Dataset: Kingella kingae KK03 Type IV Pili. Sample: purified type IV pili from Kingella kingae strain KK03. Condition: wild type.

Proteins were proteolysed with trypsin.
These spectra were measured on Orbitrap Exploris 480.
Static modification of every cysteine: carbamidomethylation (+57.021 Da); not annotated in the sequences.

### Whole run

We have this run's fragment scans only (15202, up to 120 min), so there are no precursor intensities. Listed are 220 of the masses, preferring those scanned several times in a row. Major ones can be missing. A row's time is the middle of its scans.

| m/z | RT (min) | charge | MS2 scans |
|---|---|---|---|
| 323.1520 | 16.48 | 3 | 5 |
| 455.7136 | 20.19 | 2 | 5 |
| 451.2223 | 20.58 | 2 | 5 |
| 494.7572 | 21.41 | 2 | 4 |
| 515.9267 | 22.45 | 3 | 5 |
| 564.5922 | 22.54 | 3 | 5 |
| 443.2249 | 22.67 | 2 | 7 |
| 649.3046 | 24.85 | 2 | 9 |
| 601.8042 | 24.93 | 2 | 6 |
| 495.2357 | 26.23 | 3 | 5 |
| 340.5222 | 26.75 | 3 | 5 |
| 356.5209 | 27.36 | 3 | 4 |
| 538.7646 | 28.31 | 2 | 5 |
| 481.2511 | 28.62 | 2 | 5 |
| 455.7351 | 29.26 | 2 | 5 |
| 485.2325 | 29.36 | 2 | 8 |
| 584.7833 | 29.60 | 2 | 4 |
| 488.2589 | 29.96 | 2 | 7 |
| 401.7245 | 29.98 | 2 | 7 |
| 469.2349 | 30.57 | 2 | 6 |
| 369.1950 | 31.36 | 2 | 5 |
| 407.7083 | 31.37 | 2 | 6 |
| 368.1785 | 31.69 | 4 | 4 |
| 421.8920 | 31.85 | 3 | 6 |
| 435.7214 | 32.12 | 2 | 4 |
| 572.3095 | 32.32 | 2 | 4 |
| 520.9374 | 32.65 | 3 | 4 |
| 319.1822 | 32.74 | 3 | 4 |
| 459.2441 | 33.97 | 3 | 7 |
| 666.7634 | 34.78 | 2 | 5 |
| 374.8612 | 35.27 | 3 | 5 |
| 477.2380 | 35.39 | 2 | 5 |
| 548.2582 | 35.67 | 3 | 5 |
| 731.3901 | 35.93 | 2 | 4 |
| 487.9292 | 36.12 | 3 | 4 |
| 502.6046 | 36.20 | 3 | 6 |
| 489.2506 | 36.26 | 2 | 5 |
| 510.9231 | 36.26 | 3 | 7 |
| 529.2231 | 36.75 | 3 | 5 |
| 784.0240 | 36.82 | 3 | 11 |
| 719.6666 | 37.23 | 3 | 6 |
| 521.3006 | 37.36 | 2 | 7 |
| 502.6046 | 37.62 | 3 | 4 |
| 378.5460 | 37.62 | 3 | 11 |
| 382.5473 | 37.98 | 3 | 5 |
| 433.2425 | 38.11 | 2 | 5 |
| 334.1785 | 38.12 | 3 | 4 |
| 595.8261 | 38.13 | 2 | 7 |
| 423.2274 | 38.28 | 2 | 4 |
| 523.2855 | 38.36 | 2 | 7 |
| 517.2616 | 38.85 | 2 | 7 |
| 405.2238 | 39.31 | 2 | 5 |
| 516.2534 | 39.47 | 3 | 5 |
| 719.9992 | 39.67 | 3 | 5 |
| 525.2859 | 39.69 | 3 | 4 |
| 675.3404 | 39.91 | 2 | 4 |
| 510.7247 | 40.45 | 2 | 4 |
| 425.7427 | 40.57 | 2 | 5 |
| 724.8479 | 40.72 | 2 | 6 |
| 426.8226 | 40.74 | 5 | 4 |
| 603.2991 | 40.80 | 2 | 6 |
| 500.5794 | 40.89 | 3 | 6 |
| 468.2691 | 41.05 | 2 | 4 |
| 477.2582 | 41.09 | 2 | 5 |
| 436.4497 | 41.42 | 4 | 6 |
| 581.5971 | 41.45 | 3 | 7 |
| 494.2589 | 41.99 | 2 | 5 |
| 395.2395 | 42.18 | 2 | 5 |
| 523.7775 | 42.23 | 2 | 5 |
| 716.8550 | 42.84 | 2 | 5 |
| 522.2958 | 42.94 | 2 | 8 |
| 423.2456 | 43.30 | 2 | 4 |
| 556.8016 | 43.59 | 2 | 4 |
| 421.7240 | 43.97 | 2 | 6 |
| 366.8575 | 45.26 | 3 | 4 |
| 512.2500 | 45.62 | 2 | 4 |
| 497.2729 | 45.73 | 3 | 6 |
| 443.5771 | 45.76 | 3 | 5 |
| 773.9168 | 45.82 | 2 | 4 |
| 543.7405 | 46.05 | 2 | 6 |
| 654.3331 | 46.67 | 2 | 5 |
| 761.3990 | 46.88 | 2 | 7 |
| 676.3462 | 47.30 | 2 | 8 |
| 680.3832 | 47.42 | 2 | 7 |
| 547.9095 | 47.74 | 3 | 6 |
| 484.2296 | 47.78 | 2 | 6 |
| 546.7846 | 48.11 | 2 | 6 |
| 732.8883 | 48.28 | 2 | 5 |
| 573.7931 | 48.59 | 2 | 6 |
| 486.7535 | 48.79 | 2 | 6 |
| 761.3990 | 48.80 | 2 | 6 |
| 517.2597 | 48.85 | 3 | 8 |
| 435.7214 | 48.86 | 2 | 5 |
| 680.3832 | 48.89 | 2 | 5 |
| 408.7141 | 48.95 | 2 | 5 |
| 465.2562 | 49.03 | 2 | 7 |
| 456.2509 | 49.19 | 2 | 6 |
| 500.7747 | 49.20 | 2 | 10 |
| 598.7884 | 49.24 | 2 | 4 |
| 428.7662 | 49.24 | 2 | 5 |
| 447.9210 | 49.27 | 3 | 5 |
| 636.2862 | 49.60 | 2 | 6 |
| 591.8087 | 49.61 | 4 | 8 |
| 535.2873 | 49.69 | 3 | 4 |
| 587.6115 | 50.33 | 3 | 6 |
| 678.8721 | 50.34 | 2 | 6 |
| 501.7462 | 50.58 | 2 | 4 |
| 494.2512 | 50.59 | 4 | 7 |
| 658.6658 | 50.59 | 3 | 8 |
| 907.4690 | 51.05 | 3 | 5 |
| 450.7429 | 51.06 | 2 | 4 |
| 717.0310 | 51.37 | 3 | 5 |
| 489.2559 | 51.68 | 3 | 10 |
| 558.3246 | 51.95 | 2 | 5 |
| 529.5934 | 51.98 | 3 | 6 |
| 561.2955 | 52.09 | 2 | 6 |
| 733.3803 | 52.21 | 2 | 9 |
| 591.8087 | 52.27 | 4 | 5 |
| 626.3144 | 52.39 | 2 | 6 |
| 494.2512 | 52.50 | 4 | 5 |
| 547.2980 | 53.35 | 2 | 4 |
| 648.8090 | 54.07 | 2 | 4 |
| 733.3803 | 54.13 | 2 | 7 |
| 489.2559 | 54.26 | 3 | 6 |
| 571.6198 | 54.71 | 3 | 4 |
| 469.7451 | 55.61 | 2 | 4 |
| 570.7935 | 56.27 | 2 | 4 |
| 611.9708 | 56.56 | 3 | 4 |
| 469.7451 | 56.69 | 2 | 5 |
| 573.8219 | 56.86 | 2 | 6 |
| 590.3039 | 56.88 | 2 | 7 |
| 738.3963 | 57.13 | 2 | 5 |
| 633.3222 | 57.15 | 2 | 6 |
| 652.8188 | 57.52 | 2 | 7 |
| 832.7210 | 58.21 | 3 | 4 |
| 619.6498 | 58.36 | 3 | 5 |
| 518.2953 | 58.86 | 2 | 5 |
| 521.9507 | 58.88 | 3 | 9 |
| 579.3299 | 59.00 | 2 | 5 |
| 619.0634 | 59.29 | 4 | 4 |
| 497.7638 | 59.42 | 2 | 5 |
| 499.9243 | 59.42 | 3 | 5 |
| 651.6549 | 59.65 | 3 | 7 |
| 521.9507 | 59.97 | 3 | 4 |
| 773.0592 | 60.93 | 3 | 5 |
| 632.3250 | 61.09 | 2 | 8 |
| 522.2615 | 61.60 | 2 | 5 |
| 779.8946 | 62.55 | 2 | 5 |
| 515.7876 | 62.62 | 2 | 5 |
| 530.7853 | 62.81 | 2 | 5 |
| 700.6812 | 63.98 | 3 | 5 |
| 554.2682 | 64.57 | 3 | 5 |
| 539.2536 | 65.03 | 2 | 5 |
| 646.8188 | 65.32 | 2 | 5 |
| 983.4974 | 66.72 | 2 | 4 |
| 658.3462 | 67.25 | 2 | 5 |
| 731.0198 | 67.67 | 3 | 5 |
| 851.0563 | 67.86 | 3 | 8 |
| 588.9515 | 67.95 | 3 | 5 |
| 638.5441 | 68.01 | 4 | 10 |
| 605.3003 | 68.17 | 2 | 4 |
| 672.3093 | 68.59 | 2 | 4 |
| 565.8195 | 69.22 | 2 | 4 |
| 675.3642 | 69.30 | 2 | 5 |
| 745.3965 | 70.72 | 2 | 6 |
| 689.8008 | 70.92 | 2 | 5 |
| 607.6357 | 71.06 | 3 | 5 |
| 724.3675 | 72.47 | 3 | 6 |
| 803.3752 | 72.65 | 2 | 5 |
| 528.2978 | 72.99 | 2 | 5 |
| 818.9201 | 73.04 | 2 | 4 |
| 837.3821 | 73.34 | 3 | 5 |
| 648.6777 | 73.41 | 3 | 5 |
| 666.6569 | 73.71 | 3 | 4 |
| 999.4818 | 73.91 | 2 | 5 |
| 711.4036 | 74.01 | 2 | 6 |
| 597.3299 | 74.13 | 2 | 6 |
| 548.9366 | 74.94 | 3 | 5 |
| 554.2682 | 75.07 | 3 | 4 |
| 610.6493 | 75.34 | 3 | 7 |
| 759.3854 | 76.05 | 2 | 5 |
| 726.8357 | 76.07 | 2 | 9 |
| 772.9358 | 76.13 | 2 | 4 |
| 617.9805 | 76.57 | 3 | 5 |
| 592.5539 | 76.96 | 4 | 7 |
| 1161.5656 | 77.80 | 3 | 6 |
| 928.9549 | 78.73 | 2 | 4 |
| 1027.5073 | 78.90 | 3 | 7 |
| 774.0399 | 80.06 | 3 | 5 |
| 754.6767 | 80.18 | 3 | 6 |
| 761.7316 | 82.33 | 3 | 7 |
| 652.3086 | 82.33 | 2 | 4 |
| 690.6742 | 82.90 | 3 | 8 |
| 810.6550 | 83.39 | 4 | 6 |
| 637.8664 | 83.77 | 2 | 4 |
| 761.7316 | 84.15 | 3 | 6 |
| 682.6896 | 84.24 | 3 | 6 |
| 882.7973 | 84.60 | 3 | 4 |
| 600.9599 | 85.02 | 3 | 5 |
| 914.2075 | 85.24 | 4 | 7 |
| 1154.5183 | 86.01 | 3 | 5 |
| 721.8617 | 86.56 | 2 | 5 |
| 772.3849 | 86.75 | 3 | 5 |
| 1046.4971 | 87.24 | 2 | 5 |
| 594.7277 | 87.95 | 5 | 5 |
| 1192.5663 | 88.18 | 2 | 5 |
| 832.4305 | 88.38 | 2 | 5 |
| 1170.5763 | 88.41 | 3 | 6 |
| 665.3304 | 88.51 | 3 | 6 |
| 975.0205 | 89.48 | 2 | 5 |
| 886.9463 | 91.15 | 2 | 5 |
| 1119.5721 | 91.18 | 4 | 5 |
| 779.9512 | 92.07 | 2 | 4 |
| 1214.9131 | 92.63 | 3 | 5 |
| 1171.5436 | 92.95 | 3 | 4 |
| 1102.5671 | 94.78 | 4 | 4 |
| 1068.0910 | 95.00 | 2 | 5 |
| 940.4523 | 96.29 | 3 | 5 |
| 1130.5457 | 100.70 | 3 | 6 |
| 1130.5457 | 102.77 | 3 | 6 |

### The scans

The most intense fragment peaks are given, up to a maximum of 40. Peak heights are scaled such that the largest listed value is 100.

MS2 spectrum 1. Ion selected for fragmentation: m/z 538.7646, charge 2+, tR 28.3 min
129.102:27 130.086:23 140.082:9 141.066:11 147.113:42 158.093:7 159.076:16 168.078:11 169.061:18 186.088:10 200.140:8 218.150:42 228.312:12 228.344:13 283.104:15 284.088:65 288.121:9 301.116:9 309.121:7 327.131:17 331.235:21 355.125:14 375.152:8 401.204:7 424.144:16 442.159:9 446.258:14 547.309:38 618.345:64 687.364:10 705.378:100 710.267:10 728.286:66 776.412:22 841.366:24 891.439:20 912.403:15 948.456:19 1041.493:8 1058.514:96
Candidate peptides:
1. QGDASATDLAK (0.99)
Source protein: Cytolysin RtxA (rtxA, A1YKW7)
Fragment assignments: 147.113 (y1), 218.150 (y2), 331.235 (y3), 446.258 (y4), 547.309 (y5), 618.345 (y6), 705.378 (y7), 776.412 (y8), 891.439 (y9), 948.456 (y10), 186.088 (b2), 301.116 (b3), 129.102 (y1-H2O), 130.086 (y1-NH3), 200.140 (y2-H2O), 687.364 (y7-H2O), 168.078 (b2-H2O), 169.061 (b2-NH3), 283.104 (b3-H2O), 284.088 (b3-NH3), 355.125 (b4-NH3), 442.159 (b5-NH3), 728.286 (b8-H2O), 841.366 (b9-H2O), 912.403 (b10-H2O), 158.093 (a2), 141.066 (internal AS-H2O), 159.076 (internal AS), 288.121 (internal ATD), 375.152 (internal SATD), 401.204 (internal ATDL)

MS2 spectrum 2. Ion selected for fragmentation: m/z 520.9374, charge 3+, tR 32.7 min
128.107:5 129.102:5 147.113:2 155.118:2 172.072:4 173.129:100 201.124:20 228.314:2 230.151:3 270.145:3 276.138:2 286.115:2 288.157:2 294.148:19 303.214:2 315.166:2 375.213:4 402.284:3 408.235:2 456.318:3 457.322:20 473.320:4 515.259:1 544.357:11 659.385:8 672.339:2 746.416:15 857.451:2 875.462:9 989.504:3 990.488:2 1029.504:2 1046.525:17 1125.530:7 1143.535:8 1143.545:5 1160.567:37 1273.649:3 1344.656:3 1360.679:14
Candidate peptides:
1. TVSINGNESDAAVRK (0.99)
Source protein: Type II secretion system protein H (fimA, A0AAX2J444)
Fragment assignments: 147.113 (y1), 303.214 (y2), 402.284 (y3), 473.320 (y4), 544.357 (y5), 659.385 (y6), 746.416 (y7), 875.462 (y8), 989.504 (y9), 1046.525 (y10), 1160.567 (y11), 1273.649 (y12), 1360.679 (y13), 201.124 (b2), 288.157 (b3), 129.102 (y1-H2O), 857.451 (y8-H2O), 1029.504 (y10-NH3), 1143.535 (y11-NH3), 270.145 (b3-H2O), 173.129 (a2), 515.259 (parent-NH3+++), 172.072 (internal NG), 286.115 (internal NGN), 315.166 (internal SIN)

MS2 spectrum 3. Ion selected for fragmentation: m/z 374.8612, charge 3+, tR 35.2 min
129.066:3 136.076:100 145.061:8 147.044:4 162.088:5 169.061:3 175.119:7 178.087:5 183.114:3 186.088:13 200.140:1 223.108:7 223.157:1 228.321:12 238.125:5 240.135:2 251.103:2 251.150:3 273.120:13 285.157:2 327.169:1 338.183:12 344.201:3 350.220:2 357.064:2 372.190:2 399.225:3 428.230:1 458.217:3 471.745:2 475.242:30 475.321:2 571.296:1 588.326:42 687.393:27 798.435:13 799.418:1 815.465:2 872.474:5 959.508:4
Candidate peptides:
1. YSGQVLHYR (0.99)
Source protein: Transferrin binding protein-like solute binding protein (NCTC10529_01231, A0AAX2J3T2)
Fragment assignments: 175.119 (y1), 338.183 (y2), 475.242 (y3), 238.125 (y3++), 588.326 (y4), 687.393 (y5), 344.201 (y5++), 872.474 (y7), 959.508 (y8), 251.103 (b2), 458.217 (y3-NH3), 571.296 (y4-NH3), 798.435 (y6-NH3), 428.230 (y7-NH3++), 471.745 (y8-NH3++), 223.108 (a2), 145.061 (internal SG), 186.088 (internal GQ), 223.157 (internal LH-CO), 251.150 (internal LH), 273.120 (internal SGQ), 285.157 (internal GQV), 350.220 (internal VLH), 372.190 (internal SGQV), 136.076 (imm. Y)

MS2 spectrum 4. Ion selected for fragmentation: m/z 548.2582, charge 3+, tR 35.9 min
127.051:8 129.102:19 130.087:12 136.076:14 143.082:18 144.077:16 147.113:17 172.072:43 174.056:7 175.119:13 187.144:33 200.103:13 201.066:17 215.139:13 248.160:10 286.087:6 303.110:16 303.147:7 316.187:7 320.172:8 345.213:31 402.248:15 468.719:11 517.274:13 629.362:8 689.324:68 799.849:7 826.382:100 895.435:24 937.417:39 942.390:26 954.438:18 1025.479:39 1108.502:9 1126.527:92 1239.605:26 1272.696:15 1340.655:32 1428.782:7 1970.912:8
Candidate peptides:
1. NGMTITAQHGDDQVR (0.99)
Source protein: Membrane-bound lysozyme-inhibitor of c-type lysozyme (NCTC10529_00457, A0AAX2J3X1)
Fragment assignments: 175.119 (y1), 402.248 (y3), 517.274 (y4), 826.382 (y7), 1025.479 (y9), 1126.527 (y10), 1239.605 (y11), 1340.655 (y12), 172.072 (b2), 303.110 (b3), 689.324 (b7), 954.438 (b9), 286.087 (b3-NH3), 937.417 (b9-NH3), 468.719 (b9-H2O++), 144.077 (a2), 187.144 (internal TI-CO), 200.103 (internal AQ), 215.139 (internal TI), 316.187 (internal TIT)

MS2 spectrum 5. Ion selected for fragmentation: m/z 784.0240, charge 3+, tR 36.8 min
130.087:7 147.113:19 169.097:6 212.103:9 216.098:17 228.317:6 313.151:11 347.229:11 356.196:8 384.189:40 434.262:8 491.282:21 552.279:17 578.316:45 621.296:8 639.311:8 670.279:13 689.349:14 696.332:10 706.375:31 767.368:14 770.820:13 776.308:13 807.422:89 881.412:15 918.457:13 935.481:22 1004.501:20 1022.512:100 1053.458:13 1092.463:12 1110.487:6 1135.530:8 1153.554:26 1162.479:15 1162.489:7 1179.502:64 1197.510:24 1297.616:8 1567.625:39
Candidate peptides:
1. APNTPASGANGDGSMSQTQSGSTVK (0.98)
Source protein: Protease 1 (P15636, Achromobacter lyticus), a common contaminant
Fragment assignments: 147.113 (y1), 347.229 (y3), 434.262 (y4), 491.282 (y5), 578.316 (y6), 706.375 (y7), 807.422 (y8), 935.481 (y9), 1022.512 (y10), 1153.554 (y11), 1297.616 (y13), 169.097 (b2), 384.189 (b4), 552.279 (b6), 639.311 (b7), 696.332 (b8), 767.368 (b9), 881.412 (b10), 1053.458 (b12), 1110.487 (b13), 1197.510 (b14), 130.087 (y1-NH3), 689.349 (y7-NH3), 918.457 (y9-NH3), 1004.501 (y10-H2O), 621.296 (b7-H2O), 1092.463 (b13-H2O), 1179.502 (b14-H2O), 356.196 (a4), 212.103 (internal PN), 216.098 (internal NT), 313.151 (internal PNT)

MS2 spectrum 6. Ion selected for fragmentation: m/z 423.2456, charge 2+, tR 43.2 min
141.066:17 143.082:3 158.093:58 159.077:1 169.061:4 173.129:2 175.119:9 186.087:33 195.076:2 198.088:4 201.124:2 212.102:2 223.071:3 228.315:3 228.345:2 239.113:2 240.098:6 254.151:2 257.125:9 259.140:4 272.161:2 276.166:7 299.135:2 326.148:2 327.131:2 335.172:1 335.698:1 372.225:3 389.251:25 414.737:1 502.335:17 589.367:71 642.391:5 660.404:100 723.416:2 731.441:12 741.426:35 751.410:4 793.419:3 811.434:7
Candidate peptides:
1. NAASLLTR (0.99)
Source protein: Tfp pilus assembly protein PilW (NCTC10529_01295, A0AAX2J5G7)
Fragment assignments: 175.119 (y1), 276.166 (y2), 389.251 (y3), 502.335 (y4), 589.367 (y5), 660.404 (y6), 731.441 (y7), 186.087 (b2), 257.125 (b3), 259.140 (y2-NH3), 372.225 (y3-NH3), 642.391 (y6-H2O), 169.061 (b2-NH3), 239.113 (b3-H2O), 240.098 (b3-NH3), 326.148 (b4-H2O), 327.131 (b4-NH3), 158.093 (a2), 414.737 (parent-NH3++), 141.066 (internal AS-H2O), 143.082 (internal AA), 159.077 (internal AS), 173.129 (internal SL-CO), 201.124 (internal SL), 254.151 (internal ASL-H2O), 272.161 (internal ASL)

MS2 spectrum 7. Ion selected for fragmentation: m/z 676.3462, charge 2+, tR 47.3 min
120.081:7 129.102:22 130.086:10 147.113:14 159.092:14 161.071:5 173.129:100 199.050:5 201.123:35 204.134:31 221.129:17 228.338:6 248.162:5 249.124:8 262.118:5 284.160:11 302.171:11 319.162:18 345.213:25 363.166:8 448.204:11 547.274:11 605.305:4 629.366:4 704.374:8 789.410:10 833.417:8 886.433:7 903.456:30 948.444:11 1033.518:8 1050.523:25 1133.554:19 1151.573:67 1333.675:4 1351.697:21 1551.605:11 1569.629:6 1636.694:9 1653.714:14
Candidate peptides:
1. TVTFNNKVEDGK (0.99)
Source protein: PilA1 (pilA1, B6SE73)
Fragment assignments: 147.113 (y1), 204.134 (y2), 319.162 (y3), 448.204 (y4), 547.274 (y5), 789.410 (y7), 903.456 (y8), 1050.523 (y9), 1151.573 (y10), 201.123 (b2), 302.171 (b3), 129.102 (y1-H2O), 130.086 (y1-NH3), 886.433 (y8-NH3), 1133.554 (y10-H2O), 284.160 (b3-H2O), 173.129 (a2), 221.129 (internal TF-CO), 249.124 (internal TF), 262.118 (internal FN), 363.166 (internal TFN), 120.081 (imm. F)

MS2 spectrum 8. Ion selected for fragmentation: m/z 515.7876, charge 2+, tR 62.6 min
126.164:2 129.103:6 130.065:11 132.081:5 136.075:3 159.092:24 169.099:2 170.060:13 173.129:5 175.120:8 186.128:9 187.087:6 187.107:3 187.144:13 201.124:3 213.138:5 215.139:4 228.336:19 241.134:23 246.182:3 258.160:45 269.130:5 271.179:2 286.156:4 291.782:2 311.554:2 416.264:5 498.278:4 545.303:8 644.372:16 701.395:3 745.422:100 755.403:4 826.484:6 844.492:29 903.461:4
Candidate peptides:
1. WVTVEQIR (0.99)
Source protein: Class B acid phosphatase (aphA, A0AAX2J241)
Fragment assignments: 175.120 (y1), 416.264 (y3), 545.303 (y4), 644.372 (y5), 745.422 (y6), 844.492 (y7), 286.156 (b2), 271.179 (y2-NH3), 826.484 (y7-H2O), 258.160 (a2), 173.129 (internal VT-CO), 201.124 (internal VT), 159.092 (imm. W)

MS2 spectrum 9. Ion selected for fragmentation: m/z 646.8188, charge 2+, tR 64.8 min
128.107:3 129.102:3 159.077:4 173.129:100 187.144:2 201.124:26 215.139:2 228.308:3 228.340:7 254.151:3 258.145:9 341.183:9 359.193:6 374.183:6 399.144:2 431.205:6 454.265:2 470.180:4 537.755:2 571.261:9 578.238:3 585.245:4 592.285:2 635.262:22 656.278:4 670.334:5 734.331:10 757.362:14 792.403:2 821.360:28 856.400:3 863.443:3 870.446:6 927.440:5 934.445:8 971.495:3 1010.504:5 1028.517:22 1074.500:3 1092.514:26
Candidate peptides:
1. TVGTLSVGM(ox)GHAF (0.99)
Source protein: Porin (porB_2, A0AAX2J0L4)
Fragment assignments: 374.183 (y3), 431.205 (y4), 578.238 (y5), 635.262 (y6), 734.331 (y7), 821.360 (y8), 934.445 (y9), 1092.514 (y11), 201.124 (b2), 258.145 (b3), 359.193 (b4), 571.261 (y6-CH4SO), 670.334 (y7-CH4SO), 757.362 (y8-CH4SO), 870.446 (y9-CH4SO), 971.495 (y10-CH4SO), 1028.517 (y11-CH4SO), 1074.500 (y11-H2O), 537.755 (y11-H2O++), 341.183 (b4-H2O), 454.265 (b5-H2O), 173.129 (a2), 159.077 (internal GT), 187.144 (internal TL-CO), 215.139 (internal TL), 399.144 (internal GM(ox)GH)

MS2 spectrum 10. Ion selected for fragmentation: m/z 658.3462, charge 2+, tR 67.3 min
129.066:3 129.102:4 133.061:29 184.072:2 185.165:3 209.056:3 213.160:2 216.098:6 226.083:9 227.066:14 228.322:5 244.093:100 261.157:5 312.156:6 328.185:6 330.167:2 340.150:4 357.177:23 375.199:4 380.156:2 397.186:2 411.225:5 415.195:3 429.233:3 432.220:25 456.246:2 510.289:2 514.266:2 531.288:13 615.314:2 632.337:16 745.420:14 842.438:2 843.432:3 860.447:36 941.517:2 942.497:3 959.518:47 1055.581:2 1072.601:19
Candidate peptides:
1. DQIVDLTVGNNK (0.99)
Source protein: Keratin, type I cytoskeletal 9 (KRT9, P35527, Homo sapiens) (or a close relative), a common contaminant
Fragment assignments: 261.157 (y2), 375.199 (y3), 432.220 (y4), 531.288 (y5), 632.337 (y6), 745.420 (y7), 860.447 (y8), 959.518 (y9), 1072.601 (y10), 244.093 (b2), 357.177 (b3), 456.246 (b4), 129.102 (y1-H2O), 415.195 (y4-NH3), 514.266 (y5-NH3), 615.314 (y6-NH3), 842.438 (y8-H2O), 942.497 (y9-NH3), 1055.581 (y10-NH3), 226.083 (b2-H2O), 227.066 (b2-NH3), 340.150 (b3-NH3), 216.098 (a2), 185.165 (internal IV-CO), 213.160 (internal IV), 312.156 (internal DLT-H2O), 328.185 (internal IVD), 330.167 (internal DLT), 429.233 (internal VDLT)

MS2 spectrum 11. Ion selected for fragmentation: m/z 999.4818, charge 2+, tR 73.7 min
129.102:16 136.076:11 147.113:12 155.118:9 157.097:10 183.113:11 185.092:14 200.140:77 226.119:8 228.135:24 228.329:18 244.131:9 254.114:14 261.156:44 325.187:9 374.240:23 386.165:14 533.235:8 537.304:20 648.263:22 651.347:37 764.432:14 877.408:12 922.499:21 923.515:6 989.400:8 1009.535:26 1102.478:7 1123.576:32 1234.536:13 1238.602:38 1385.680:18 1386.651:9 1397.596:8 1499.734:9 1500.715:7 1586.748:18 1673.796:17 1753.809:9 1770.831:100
Candidate peptides:
1. NLPSSNFDNSGTINYLNK (0.99)
Source protein: PilC2 (pilC2, B6SE68)
Fragment assignments: 147.113 (y1), 261.156 (y2), 374.240 (y3), 537.304 (y4), 651.347 (y5), 764.432 (y6), 922.499 (y8), 1009.535 (y9), 1123.576 (y10), 1238.602 (y11), 1385.680 (y12), 1586.748 (y14), 1770.831 (y16), 228.135 (b2), 325.187 (b3), 1234.536 (b12), 129.102 (y1-H2O), 244.131 (y2-NH3), 1753.809 (y16-NH3), 877.408 (y16-NH3++), 200.140 (a2), 157.097 (internal PS-CO), 185.092 (internal PS), 386.165 (internal PSSN), 533.235 (internal PSSNF), 648.263 (internal PSSNFD), 136.076 (imm. Y)

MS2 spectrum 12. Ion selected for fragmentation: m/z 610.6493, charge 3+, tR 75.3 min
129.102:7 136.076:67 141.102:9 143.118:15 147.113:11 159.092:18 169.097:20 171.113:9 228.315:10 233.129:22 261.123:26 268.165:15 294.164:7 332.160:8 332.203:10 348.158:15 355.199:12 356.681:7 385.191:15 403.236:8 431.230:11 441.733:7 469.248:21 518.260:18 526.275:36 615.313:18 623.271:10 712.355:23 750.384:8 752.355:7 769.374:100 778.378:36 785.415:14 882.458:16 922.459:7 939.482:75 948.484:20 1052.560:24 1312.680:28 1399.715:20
Candidate peptides:
1. YPAVSPYIGIGWGHNAK (0.98)
Source protein: Outer membrane protein beta-barrel domain-containing protein (NCTC10529_01693, A0AAX2J7N4)
Fragment assignments: 147.113 (y1), 469.248 (y4), 526.275 (y5), 712.355 (y6), 356.681 (y6++), 769.374 (y7), 385.191 (y7++), 882.458 (y8), 441.733 (y8++), 939.482 (y9), 1052.560 (y10), 1312.680 (y12), 1399.715 (y13), 785.415 (y15++), 261.123 (b2), 332.160 (b3), 431.230 (b4), 518.260 (b5), 615.313 (b6), 778.378 (b7), 948.484 (b9), 129.102 (y1-H2O), 752.355 (y7-NH3), 922.459 (y9-NH3), 233.129 (a2), 403.236 (a4), 750.384 (a7), 141.102 (internal PA-CO), 143.118 (internal AV-CO), 169.097 (internal PA), 171.113 (internal AV), 268.165 (internal PAV), 348.158 (internal SPY), 355.199 (internal PAVS), 136.076 (imm. Y), 159.092 (imm. W)

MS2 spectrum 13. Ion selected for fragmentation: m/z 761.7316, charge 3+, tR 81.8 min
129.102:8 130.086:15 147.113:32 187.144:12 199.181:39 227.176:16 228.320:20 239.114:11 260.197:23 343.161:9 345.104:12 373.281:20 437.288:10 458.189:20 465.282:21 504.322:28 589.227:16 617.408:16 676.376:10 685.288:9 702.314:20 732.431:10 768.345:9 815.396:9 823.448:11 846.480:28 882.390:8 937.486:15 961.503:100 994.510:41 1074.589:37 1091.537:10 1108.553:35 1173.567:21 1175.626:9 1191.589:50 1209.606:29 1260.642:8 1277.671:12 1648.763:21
Candidate peptides:
1. IITHPNFNGNTLDNDIMLIK (0.99)
Source protein: Trypsin (P00761, Sus scrofa), a common contaminant
Fragment assignments: 147.113 (y1), 260.197 (y2), 373.281 (y3), 187.144 (y3++), 504.322 (y4), 617.408 (y5), 732.431 (y6), 846.480 (y7), 961.503 (y8), 1074.589 (y9), 1175.626 (y10), 227.176 (b2), 465.282 (b4), 676.376 (b6), 823.448 (b7), 937.486 (b8), 994.510 (b9), 1108.553 (b10), 1209.606 (b11), 129.102 (y1-H2O), 130.086 (y1-NH3), 1091.537 (b10-NH3), 1191.589 (b11-H2O), 1648.763 (b15-H2O), 199.181 (a2), 437.288 (a4), 239.114 (internal TH), 343.161 (internal LDN), 345.104 (internal DND), 458.189 (internal LDND)

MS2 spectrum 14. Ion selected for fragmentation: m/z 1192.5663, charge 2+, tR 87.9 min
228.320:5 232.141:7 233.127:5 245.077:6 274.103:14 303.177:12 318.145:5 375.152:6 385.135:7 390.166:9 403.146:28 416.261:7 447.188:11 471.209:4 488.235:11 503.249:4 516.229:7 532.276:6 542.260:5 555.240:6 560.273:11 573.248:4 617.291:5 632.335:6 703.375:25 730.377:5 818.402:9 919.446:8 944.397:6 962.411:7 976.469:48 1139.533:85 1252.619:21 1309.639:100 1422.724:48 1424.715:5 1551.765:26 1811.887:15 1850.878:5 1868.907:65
Candidate peptides:
1. TGDEIGPYELGIYGTDASEIAGR (0.99)
Source protein: Factor H binding protein-like C-terminal domain-containing protein (NCTC10529_01327, A0AAX2J5H2)
Fragment assignments: 232.141 (y2), 303.177 (y3), 416.261 (y4), 632.335 (y6), 703.375 (y7), 818.402 (y8), 919.446 (y9), 976.469 (y10), 1139.533 (y11), 1252.619 (y12), 1309.639 (y13), 1422.724 (y14), 1551.765 (y15), 1811.887 (y17), 1868.907 (y18), 274.103 (b3), 403.146 (b4), 516.229 (b5), 573.248 (b6), 962.411 (b9), 1850.878 (y18-H2O), 385.135 (b4-H2O), 555.240 (b6-H2O), 944.397 (b9-H2O), 375.152 (a4), 488.235 (a5), 245.077 (internal DE), 318.145 (internal GPY), 390.166 (internal PYE), 447.188 (internal GPYE), 503.249 (internal PYEL), 560.273 (internal PYELG)

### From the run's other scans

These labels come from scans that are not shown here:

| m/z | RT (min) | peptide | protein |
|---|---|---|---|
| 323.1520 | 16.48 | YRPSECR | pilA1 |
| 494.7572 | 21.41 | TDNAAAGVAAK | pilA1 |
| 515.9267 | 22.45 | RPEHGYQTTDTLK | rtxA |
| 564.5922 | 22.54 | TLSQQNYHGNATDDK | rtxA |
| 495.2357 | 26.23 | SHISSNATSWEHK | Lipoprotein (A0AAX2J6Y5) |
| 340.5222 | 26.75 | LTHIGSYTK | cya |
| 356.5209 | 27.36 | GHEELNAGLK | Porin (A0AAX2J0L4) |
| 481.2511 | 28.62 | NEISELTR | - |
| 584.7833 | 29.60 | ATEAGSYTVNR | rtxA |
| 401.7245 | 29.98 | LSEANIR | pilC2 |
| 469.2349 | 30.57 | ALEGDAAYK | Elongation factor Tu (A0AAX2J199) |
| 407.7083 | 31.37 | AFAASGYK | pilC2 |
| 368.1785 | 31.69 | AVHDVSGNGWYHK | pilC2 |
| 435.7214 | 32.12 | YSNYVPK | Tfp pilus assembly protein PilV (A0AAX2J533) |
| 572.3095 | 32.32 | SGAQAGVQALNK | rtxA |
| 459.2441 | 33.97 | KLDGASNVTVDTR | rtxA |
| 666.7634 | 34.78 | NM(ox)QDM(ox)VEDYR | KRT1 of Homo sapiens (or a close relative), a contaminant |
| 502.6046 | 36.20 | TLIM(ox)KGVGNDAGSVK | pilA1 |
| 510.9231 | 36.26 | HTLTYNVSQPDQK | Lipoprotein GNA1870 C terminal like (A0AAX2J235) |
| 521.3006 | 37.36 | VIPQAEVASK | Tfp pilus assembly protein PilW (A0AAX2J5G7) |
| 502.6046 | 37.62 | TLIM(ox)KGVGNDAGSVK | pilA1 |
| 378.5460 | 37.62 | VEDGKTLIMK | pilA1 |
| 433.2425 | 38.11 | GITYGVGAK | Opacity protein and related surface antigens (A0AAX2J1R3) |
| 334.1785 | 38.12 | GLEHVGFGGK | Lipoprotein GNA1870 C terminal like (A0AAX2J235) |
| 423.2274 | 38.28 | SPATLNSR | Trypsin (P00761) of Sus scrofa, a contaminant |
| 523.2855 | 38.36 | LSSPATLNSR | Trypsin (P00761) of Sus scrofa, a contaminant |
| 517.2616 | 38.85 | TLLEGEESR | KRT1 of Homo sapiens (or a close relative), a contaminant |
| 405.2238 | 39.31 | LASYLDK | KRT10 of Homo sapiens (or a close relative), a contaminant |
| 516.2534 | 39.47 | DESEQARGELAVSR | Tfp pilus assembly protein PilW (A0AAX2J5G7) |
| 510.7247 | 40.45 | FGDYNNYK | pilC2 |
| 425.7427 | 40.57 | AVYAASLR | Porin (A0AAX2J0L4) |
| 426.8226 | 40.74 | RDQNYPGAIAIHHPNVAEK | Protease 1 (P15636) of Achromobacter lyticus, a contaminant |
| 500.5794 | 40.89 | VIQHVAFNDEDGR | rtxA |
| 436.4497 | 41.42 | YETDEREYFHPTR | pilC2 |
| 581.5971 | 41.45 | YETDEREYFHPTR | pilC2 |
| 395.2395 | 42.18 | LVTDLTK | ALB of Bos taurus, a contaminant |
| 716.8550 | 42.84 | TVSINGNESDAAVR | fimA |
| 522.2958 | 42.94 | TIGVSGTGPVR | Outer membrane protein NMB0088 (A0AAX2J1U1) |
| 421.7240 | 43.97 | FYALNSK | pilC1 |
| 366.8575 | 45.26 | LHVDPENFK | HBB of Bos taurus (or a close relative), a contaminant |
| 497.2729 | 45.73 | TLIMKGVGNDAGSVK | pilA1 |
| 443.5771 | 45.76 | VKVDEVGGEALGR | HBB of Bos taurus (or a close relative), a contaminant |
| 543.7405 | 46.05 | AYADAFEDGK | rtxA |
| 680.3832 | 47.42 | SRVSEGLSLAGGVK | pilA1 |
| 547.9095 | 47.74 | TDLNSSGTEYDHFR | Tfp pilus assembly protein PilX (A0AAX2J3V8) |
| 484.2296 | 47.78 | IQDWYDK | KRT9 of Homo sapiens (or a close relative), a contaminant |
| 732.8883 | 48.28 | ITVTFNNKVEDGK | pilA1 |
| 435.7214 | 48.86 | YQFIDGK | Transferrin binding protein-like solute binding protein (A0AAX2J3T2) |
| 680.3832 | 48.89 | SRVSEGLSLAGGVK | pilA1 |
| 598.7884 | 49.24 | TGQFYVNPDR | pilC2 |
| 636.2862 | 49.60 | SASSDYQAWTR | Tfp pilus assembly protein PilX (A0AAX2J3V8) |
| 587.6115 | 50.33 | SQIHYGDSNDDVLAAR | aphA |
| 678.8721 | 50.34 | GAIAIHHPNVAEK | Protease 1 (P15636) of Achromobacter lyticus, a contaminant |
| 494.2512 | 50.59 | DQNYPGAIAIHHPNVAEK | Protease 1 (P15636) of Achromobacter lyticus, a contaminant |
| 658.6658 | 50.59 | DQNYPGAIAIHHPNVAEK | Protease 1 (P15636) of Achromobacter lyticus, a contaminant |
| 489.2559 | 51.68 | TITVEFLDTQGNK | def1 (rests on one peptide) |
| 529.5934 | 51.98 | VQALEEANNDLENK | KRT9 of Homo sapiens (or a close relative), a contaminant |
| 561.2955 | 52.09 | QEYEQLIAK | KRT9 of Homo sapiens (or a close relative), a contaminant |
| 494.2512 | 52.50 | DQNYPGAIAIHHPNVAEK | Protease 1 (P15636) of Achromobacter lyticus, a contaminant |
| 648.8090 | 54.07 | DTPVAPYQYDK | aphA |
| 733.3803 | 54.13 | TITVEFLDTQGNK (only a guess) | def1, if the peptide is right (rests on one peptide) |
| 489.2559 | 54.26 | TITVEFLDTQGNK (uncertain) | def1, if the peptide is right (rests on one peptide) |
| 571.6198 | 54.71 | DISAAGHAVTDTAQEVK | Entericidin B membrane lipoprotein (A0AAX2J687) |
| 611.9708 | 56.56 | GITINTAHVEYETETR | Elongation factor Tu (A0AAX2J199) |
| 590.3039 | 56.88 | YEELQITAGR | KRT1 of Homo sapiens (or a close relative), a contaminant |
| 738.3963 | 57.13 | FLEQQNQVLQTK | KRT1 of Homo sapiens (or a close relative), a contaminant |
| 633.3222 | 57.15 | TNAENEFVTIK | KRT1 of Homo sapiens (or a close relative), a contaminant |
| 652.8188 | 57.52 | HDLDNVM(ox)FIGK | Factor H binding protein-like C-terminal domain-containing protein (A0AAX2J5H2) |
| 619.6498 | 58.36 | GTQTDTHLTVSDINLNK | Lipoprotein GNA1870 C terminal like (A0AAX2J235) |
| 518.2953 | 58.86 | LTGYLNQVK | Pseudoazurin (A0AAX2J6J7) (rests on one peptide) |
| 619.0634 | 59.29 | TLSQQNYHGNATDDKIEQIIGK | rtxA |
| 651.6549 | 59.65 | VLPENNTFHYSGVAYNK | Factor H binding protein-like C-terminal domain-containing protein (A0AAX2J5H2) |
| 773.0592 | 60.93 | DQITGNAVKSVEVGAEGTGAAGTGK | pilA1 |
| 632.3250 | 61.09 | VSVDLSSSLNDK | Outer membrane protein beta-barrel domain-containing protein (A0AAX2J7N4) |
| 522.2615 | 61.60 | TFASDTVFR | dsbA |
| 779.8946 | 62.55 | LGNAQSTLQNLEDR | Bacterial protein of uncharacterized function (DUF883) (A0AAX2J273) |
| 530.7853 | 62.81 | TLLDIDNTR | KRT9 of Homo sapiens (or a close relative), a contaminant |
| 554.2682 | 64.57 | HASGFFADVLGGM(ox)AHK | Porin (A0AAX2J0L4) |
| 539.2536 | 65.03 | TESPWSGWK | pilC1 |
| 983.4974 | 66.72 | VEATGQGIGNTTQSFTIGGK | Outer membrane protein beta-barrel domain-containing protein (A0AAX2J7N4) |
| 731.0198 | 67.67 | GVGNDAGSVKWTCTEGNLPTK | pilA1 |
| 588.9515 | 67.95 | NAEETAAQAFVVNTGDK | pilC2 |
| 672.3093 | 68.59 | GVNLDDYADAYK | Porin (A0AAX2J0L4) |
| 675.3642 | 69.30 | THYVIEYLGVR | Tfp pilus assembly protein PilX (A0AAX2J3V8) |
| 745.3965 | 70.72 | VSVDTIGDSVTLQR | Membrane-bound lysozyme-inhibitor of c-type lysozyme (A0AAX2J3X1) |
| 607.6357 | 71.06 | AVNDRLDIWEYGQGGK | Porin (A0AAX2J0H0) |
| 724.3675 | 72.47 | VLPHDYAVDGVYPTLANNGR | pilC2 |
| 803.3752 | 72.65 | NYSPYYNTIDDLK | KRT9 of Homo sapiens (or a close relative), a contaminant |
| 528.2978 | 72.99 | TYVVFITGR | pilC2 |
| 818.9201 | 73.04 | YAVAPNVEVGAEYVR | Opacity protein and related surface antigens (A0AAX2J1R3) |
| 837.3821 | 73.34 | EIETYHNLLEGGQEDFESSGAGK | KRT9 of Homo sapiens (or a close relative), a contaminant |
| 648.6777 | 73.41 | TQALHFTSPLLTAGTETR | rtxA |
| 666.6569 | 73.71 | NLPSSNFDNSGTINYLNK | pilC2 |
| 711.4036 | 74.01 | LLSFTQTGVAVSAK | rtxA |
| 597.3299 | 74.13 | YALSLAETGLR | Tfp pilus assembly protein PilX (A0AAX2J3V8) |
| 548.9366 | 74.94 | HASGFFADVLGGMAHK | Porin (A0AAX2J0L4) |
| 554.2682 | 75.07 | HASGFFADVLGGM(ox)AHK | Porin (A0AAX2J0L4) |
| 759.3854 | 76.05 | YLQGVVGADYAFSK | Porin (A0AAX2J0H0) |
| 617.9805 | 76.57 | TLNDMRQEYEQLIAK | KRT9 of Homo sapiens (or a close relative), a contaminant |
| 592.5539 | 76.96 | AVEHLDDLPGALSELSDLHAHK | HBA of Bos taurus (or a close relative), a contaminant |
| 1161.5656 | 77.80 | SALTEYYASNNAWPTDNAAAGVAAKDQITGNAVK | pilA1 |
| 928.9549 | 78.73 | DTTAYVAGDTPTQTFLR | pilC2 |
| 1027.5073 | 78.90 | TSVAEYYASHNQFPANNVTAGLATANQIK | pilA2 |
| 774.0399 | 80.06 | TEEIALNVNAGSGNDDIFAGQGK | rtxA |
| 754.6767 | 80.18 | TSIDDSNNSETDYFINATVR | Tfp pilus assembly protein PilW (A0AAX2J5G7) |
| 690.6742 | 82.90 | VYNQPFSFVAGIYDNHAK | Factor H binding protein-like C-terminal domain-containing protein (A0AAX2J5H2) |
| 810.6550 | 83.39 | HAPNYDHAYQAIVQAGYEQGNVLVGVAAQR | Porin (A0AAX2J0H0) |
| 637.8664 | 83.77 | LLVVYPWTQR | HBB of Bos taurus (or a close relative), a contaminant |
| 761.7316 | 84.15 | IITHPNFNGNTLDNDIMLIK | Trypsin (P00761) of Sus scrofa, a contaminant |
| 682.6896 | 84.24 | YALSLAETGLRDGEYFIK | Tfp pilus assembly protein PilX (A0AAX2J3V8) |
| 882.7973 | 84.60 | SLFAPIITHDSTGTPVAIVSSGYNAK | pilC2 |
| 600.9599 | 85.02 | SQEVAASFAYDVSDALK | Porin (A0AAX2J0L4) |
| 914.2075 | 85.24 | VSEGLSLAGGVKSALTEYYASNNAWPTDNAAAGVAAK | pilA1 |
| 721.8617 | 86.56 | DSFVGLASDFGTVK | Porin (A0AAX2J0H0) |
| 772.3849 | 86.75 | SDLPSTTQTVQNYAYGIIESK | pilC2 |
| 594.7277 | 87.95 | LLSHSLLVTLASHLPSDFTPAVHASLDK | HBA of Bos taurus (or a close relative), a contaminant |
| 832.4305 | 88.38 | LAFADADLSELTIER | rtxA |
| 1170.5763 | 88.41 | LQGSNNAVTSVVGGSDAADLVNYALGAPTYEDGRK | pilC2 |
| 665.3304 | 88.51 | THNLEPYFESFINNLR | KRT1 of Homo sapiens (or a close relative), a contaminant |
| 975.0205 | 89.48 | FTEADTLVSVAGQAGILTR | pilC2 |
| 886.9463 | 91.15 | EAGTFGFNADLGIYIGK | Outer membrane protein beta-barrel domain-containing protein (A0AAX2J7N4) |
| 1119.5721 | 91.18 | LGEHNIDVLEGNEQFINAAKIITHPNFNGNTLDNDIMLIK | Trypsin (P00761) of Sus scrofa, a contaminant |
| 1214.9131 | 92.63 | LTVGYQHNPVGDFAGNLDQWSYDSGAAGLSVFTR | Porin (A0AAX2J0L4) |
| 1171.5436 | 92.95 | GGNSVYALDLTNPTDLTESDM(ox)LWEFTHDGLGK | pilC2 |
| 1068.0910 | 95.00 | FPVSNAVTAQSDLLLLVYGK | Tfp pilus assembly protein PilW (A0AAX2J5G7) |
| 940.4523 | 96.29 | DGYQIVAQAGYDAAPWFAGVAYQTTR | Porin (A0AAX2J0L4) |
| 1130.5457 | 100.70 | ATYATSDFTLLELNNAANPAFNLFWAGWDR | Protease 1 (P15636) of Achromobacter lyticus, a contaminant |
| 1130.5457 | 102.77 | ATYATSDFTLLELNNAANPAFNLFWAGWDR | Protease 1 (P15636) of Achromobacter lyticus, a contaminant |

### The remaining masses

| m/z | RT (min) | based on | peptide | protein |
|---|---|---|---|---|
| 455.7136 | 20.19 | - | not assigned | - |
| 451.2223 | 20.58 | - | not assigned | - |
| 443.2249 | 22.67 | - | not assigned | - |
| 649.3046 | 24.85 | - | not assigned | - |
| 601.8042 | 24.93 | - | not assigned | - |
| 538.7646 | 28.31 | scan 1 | QGDASATDLAK | rtxA |
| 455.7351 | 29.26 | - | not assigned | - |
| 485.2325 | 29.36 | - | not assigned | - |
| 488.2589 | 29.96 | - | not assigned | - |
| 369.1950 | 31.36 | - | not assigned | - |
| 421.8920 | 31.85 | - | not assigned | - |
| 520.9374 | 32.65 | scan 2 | TVSINGNESDAAVRK | fimA |
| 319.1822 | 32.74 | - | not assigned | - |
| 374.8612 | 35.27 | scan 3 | YSGQVLHYR | Transferrin binding protein-like solute binding protein (A0AAX2J3T2) |
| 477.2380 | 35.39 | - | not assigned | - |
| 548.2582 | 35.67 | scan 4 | NGMTITAQHGDDQVR | Membrane-bound lysozyme-inhibitor of c-type lysozyme (A0AAX2J3X1) |
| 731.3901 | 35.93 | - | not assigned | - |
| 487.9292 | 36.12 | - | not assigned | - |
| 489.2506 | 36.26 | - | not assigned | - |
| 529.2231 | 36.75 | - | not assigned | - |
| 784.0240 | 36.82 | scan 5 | APNTPASGANGDGSMSQTQSGSTVK | Protease 1 (P15636) of Achromobacter lyticus, a contaminant |
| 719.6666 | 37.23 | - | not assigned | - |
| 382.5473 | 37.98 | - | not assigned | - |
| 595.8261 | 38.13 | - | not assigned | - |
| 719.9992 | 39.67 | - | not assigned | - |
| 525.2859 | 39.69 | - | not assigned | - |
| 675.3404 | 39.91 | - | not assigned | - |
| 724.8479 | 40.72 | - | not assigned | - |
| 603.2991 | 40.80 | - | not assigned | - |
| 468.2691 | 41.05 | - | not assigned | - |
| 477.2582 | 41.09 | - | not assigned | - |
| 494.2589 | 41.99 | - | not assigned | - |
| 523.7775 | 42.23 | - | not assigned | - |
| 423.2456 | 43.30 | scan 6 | NAASLLTR | Tfp pilus assembly protein PilW (A0AAX2J5G7) |
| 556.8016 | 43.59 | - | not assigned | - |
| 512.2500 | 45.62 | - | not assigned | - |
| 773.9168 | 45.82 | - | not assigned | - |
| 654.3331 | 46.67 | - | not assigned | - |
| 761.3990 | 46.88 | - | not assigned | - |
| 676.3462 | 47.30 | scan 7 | TVTFNNKVEDGK | pilA1 |
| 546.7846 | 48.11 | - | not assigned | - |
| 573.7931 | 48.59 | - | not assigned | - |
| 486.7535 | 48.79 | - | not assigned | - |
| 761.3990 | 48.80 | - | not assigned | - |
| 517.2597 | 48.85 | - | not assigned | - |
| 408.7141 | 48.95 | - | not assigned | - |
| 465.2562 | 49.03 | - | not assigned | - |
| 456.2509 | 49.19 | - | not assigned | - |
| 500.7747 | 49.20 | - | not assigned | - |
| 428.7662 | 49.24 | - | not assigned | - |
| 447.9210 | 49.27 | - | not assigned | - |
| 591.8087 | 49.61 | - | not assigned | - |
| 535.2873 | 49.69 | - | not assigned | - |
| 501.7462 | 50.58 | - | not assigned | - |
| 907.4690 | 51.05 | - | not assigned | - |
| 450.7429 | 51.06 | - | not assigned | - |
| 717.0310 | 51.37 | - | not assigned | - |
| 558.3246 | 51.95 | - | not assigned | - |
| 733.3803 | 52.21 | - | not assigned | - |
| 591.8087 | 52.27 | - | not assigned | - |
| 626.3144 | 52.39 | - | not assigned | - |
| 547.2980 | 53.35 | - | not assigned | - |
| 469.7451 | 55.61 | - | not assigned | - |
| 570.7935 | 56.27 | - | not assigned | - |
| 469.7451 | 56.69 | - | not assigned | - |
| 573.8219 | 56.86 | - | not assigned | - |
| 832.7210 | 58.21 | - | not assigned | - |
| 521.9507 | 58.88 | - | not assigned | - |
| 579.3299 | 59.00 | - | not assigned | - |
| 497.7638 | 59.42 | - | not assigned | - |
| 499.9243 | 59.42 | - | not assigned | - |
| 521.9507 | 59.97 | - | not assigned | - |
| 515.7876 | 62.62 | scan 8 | WVTVEQIR | aphA |
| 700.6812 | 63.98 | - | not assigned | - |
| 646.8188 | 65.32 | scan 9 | TVGTLSVGM(ox)GHAF | Porin (A0AAX2J0L4) |
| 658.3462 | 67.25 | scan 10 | DQIVDLTVGNNK | KRT9 of Homo sapiens (or a close relative), a contaminant |
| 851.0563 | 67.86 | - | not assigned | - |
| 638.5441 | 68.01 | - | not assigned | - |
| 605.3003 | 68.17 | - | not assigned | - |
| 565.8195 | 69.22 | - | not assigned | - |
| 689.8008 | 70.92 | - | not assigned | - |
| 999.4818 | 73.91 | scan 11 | NLPSSNFDNSGTINYLNK | pilC2 |
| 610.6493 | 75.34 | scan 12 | YPAVSPYIGIGWGHNAK | Outer membrane protein beta-barrel domain-containing protein (A0AAX2J7N4) |
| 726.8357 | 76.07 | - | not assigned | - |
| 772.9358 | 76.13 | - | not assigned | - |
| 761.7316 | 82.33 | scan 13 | IITHPNFNGNTLDNDIMLIK | Trypsin (P00761) of Sus scrofa, a contaminant |
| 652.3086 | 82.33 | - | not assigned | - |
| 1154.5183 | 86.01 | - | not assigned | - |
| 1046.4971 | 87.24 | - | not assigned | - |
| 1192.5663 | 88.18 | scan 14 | TGDEIGPYELGIYGTDASEIAGR | Factor H binding protein-like C-terminal domain-containing protein (A0AAX2J5H2) |
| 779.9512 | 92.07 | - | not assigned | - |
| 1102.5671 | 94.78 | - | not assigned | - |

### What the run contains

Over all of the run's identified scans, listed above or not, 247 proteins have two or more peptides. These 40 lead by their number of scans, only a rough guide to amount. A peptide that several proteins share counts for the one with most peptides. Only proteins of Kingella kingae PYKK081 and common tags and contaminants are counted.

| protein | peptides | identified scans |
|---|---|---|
| PilA1 (pilA1, B6SE73) | 62 | 1479 |
| PilC2 (pilC2, B6SE68) | 88 | 282 |
| Cytolysin RtxA (rtxA, A1YKW7) | 75 | 253 |
| Trypsin (P00761, Sus scrofa), a common contaminant | 15 | 175 |
| Protease 1 (P15636, Achromobacter lyticus), a common contaminant | 23 | 159 |
| PilC1 (pilC1, B6SE66) | 58 | 129 |
| Keratin, type II cytoskeletal 1 (KRT1, P04264, Homo sapiens), a common contaminant | 40 | 125 |
| Porin (porB_2, A0AAX2J0L4) | 21 | 119 |
| Keratin, type I cytoskeletal 9 (KRT9, P35527, Homo sapiens), a common contaminant | 23 | 87 |
| Factor H binding protein-like C-terminal domain-containing protein (NCTC10529_01327, A0AAX2J5H2) | 18 | 81 |
| Hemoglobin subunit alpha (HBA, P01966, Bos taurus), a common contaminant | 14 | 79 |
| Keratin, type I cytoskeletal 10 (KRT10, P13645, Homo sapiens), a common contaminant | 31 | 73 |
| Tfp pilus assembly protein PilW (NCTC10529_01295, A0AAX2J5G7) | 19 | 67 |
| Serralysin (NCTC10529_01671, A0AAX2J4U5) | 41 | 66 |
| Porin (porB_1, A0AAX2J0H0) | 17 | 63 |
| Hemoglobin subunit beta (HBB, P02070, Bos taurus), a common contaminant | 14 | 62 |
| PilA2 (pilA2, B6SE74) | 8 | 62 |
| Outer membrane protein NMB0088 (NCTC10529_00074, A0AAX2J1U1) | 24 | 60 |
| Tfp pilus assembly protein PilX (NCTC10529_01296, A0AAX2J3V8) | 12 | 60 |
| Outer membrane protein beta-barrel domain-containing protein (NCTC10529_01693, A0AAX2J7N4) | 14 | 52 |
| Keratin, type II cytoskeletal 2 epidermal (KRT2, P35908, Homo sapiens), a common contaminant | 28 | 50 |
| Class B acid phosphatase (aphA, A0AAX2J241) | 13 | 47 |
| Lipoprotein GNA1870 C terminal like (NCTC10529_00687, A0AAX2J235) | 11 | 45 |
| Elongation factor Tu (tufA_1, A0AAX2J199) | 16 | 43 |
| LysM domain/BON superfamily protein (NCTC10529_01113, A0AAX2J3G1) | 19 | 41 |
| Opacity protein and related surface antigens (NCTC10529_00437, A0AAX2J1R3) | 11 | 38 |
| Outer membrane protein assembly factor BamA (bamA, A0AAX2J2Y1) | 26 | 37 |
| Multifunctional fusion protein (msrAB, A0AAX2IZY8) | 23 | 37 |
| Transferrin-binding protein 2 (tbpB_2, A0AAX2J797) | 13 | 36 |
| PilQ (pilQ, B6SE80) | 21 | 31 |
| Transferrin binding protein-like solute binding protein (NCTC10529_01231, A0AAX2J3T2) | 8 | 30 |
| Uncharacterized protein, YkwD family (NCTC10529_02061, A0AAX2J747) | 19 | 29 |
| Lipoprotein (NCTC10529_01511, A0AAX2J5E4) | 19 | 28 |
| Cyclolysin (cya, A0AAX2J0F3) | 20 | 27 |
| Outer membrane protein class 4 (rmpM, A0AAX2J3D6) | 10 | 26 |
| Chaperone protein ClpB (clpB, A0AAX2J6K0) | 21 | 25 |
| Heme-repressible hemoglobin-binding protein (hgpA, A0AAX2J340) | 21 | 25 |
| Hemoglobin-haptoglobin-utilization protein (NCTC10529_01094, A0AAX2J343) | 16 | 24 |
| Peptidyl-prolyl cis-trans isomerase SurA (NCTC10529_00212, A0AAX2J157) | 10 | 24 |
| Membrane-bound lysozyme-inhibitor of c-type lysozyme (NCTC10529_00457, A0AAX2J3X1) | 5 | 24 |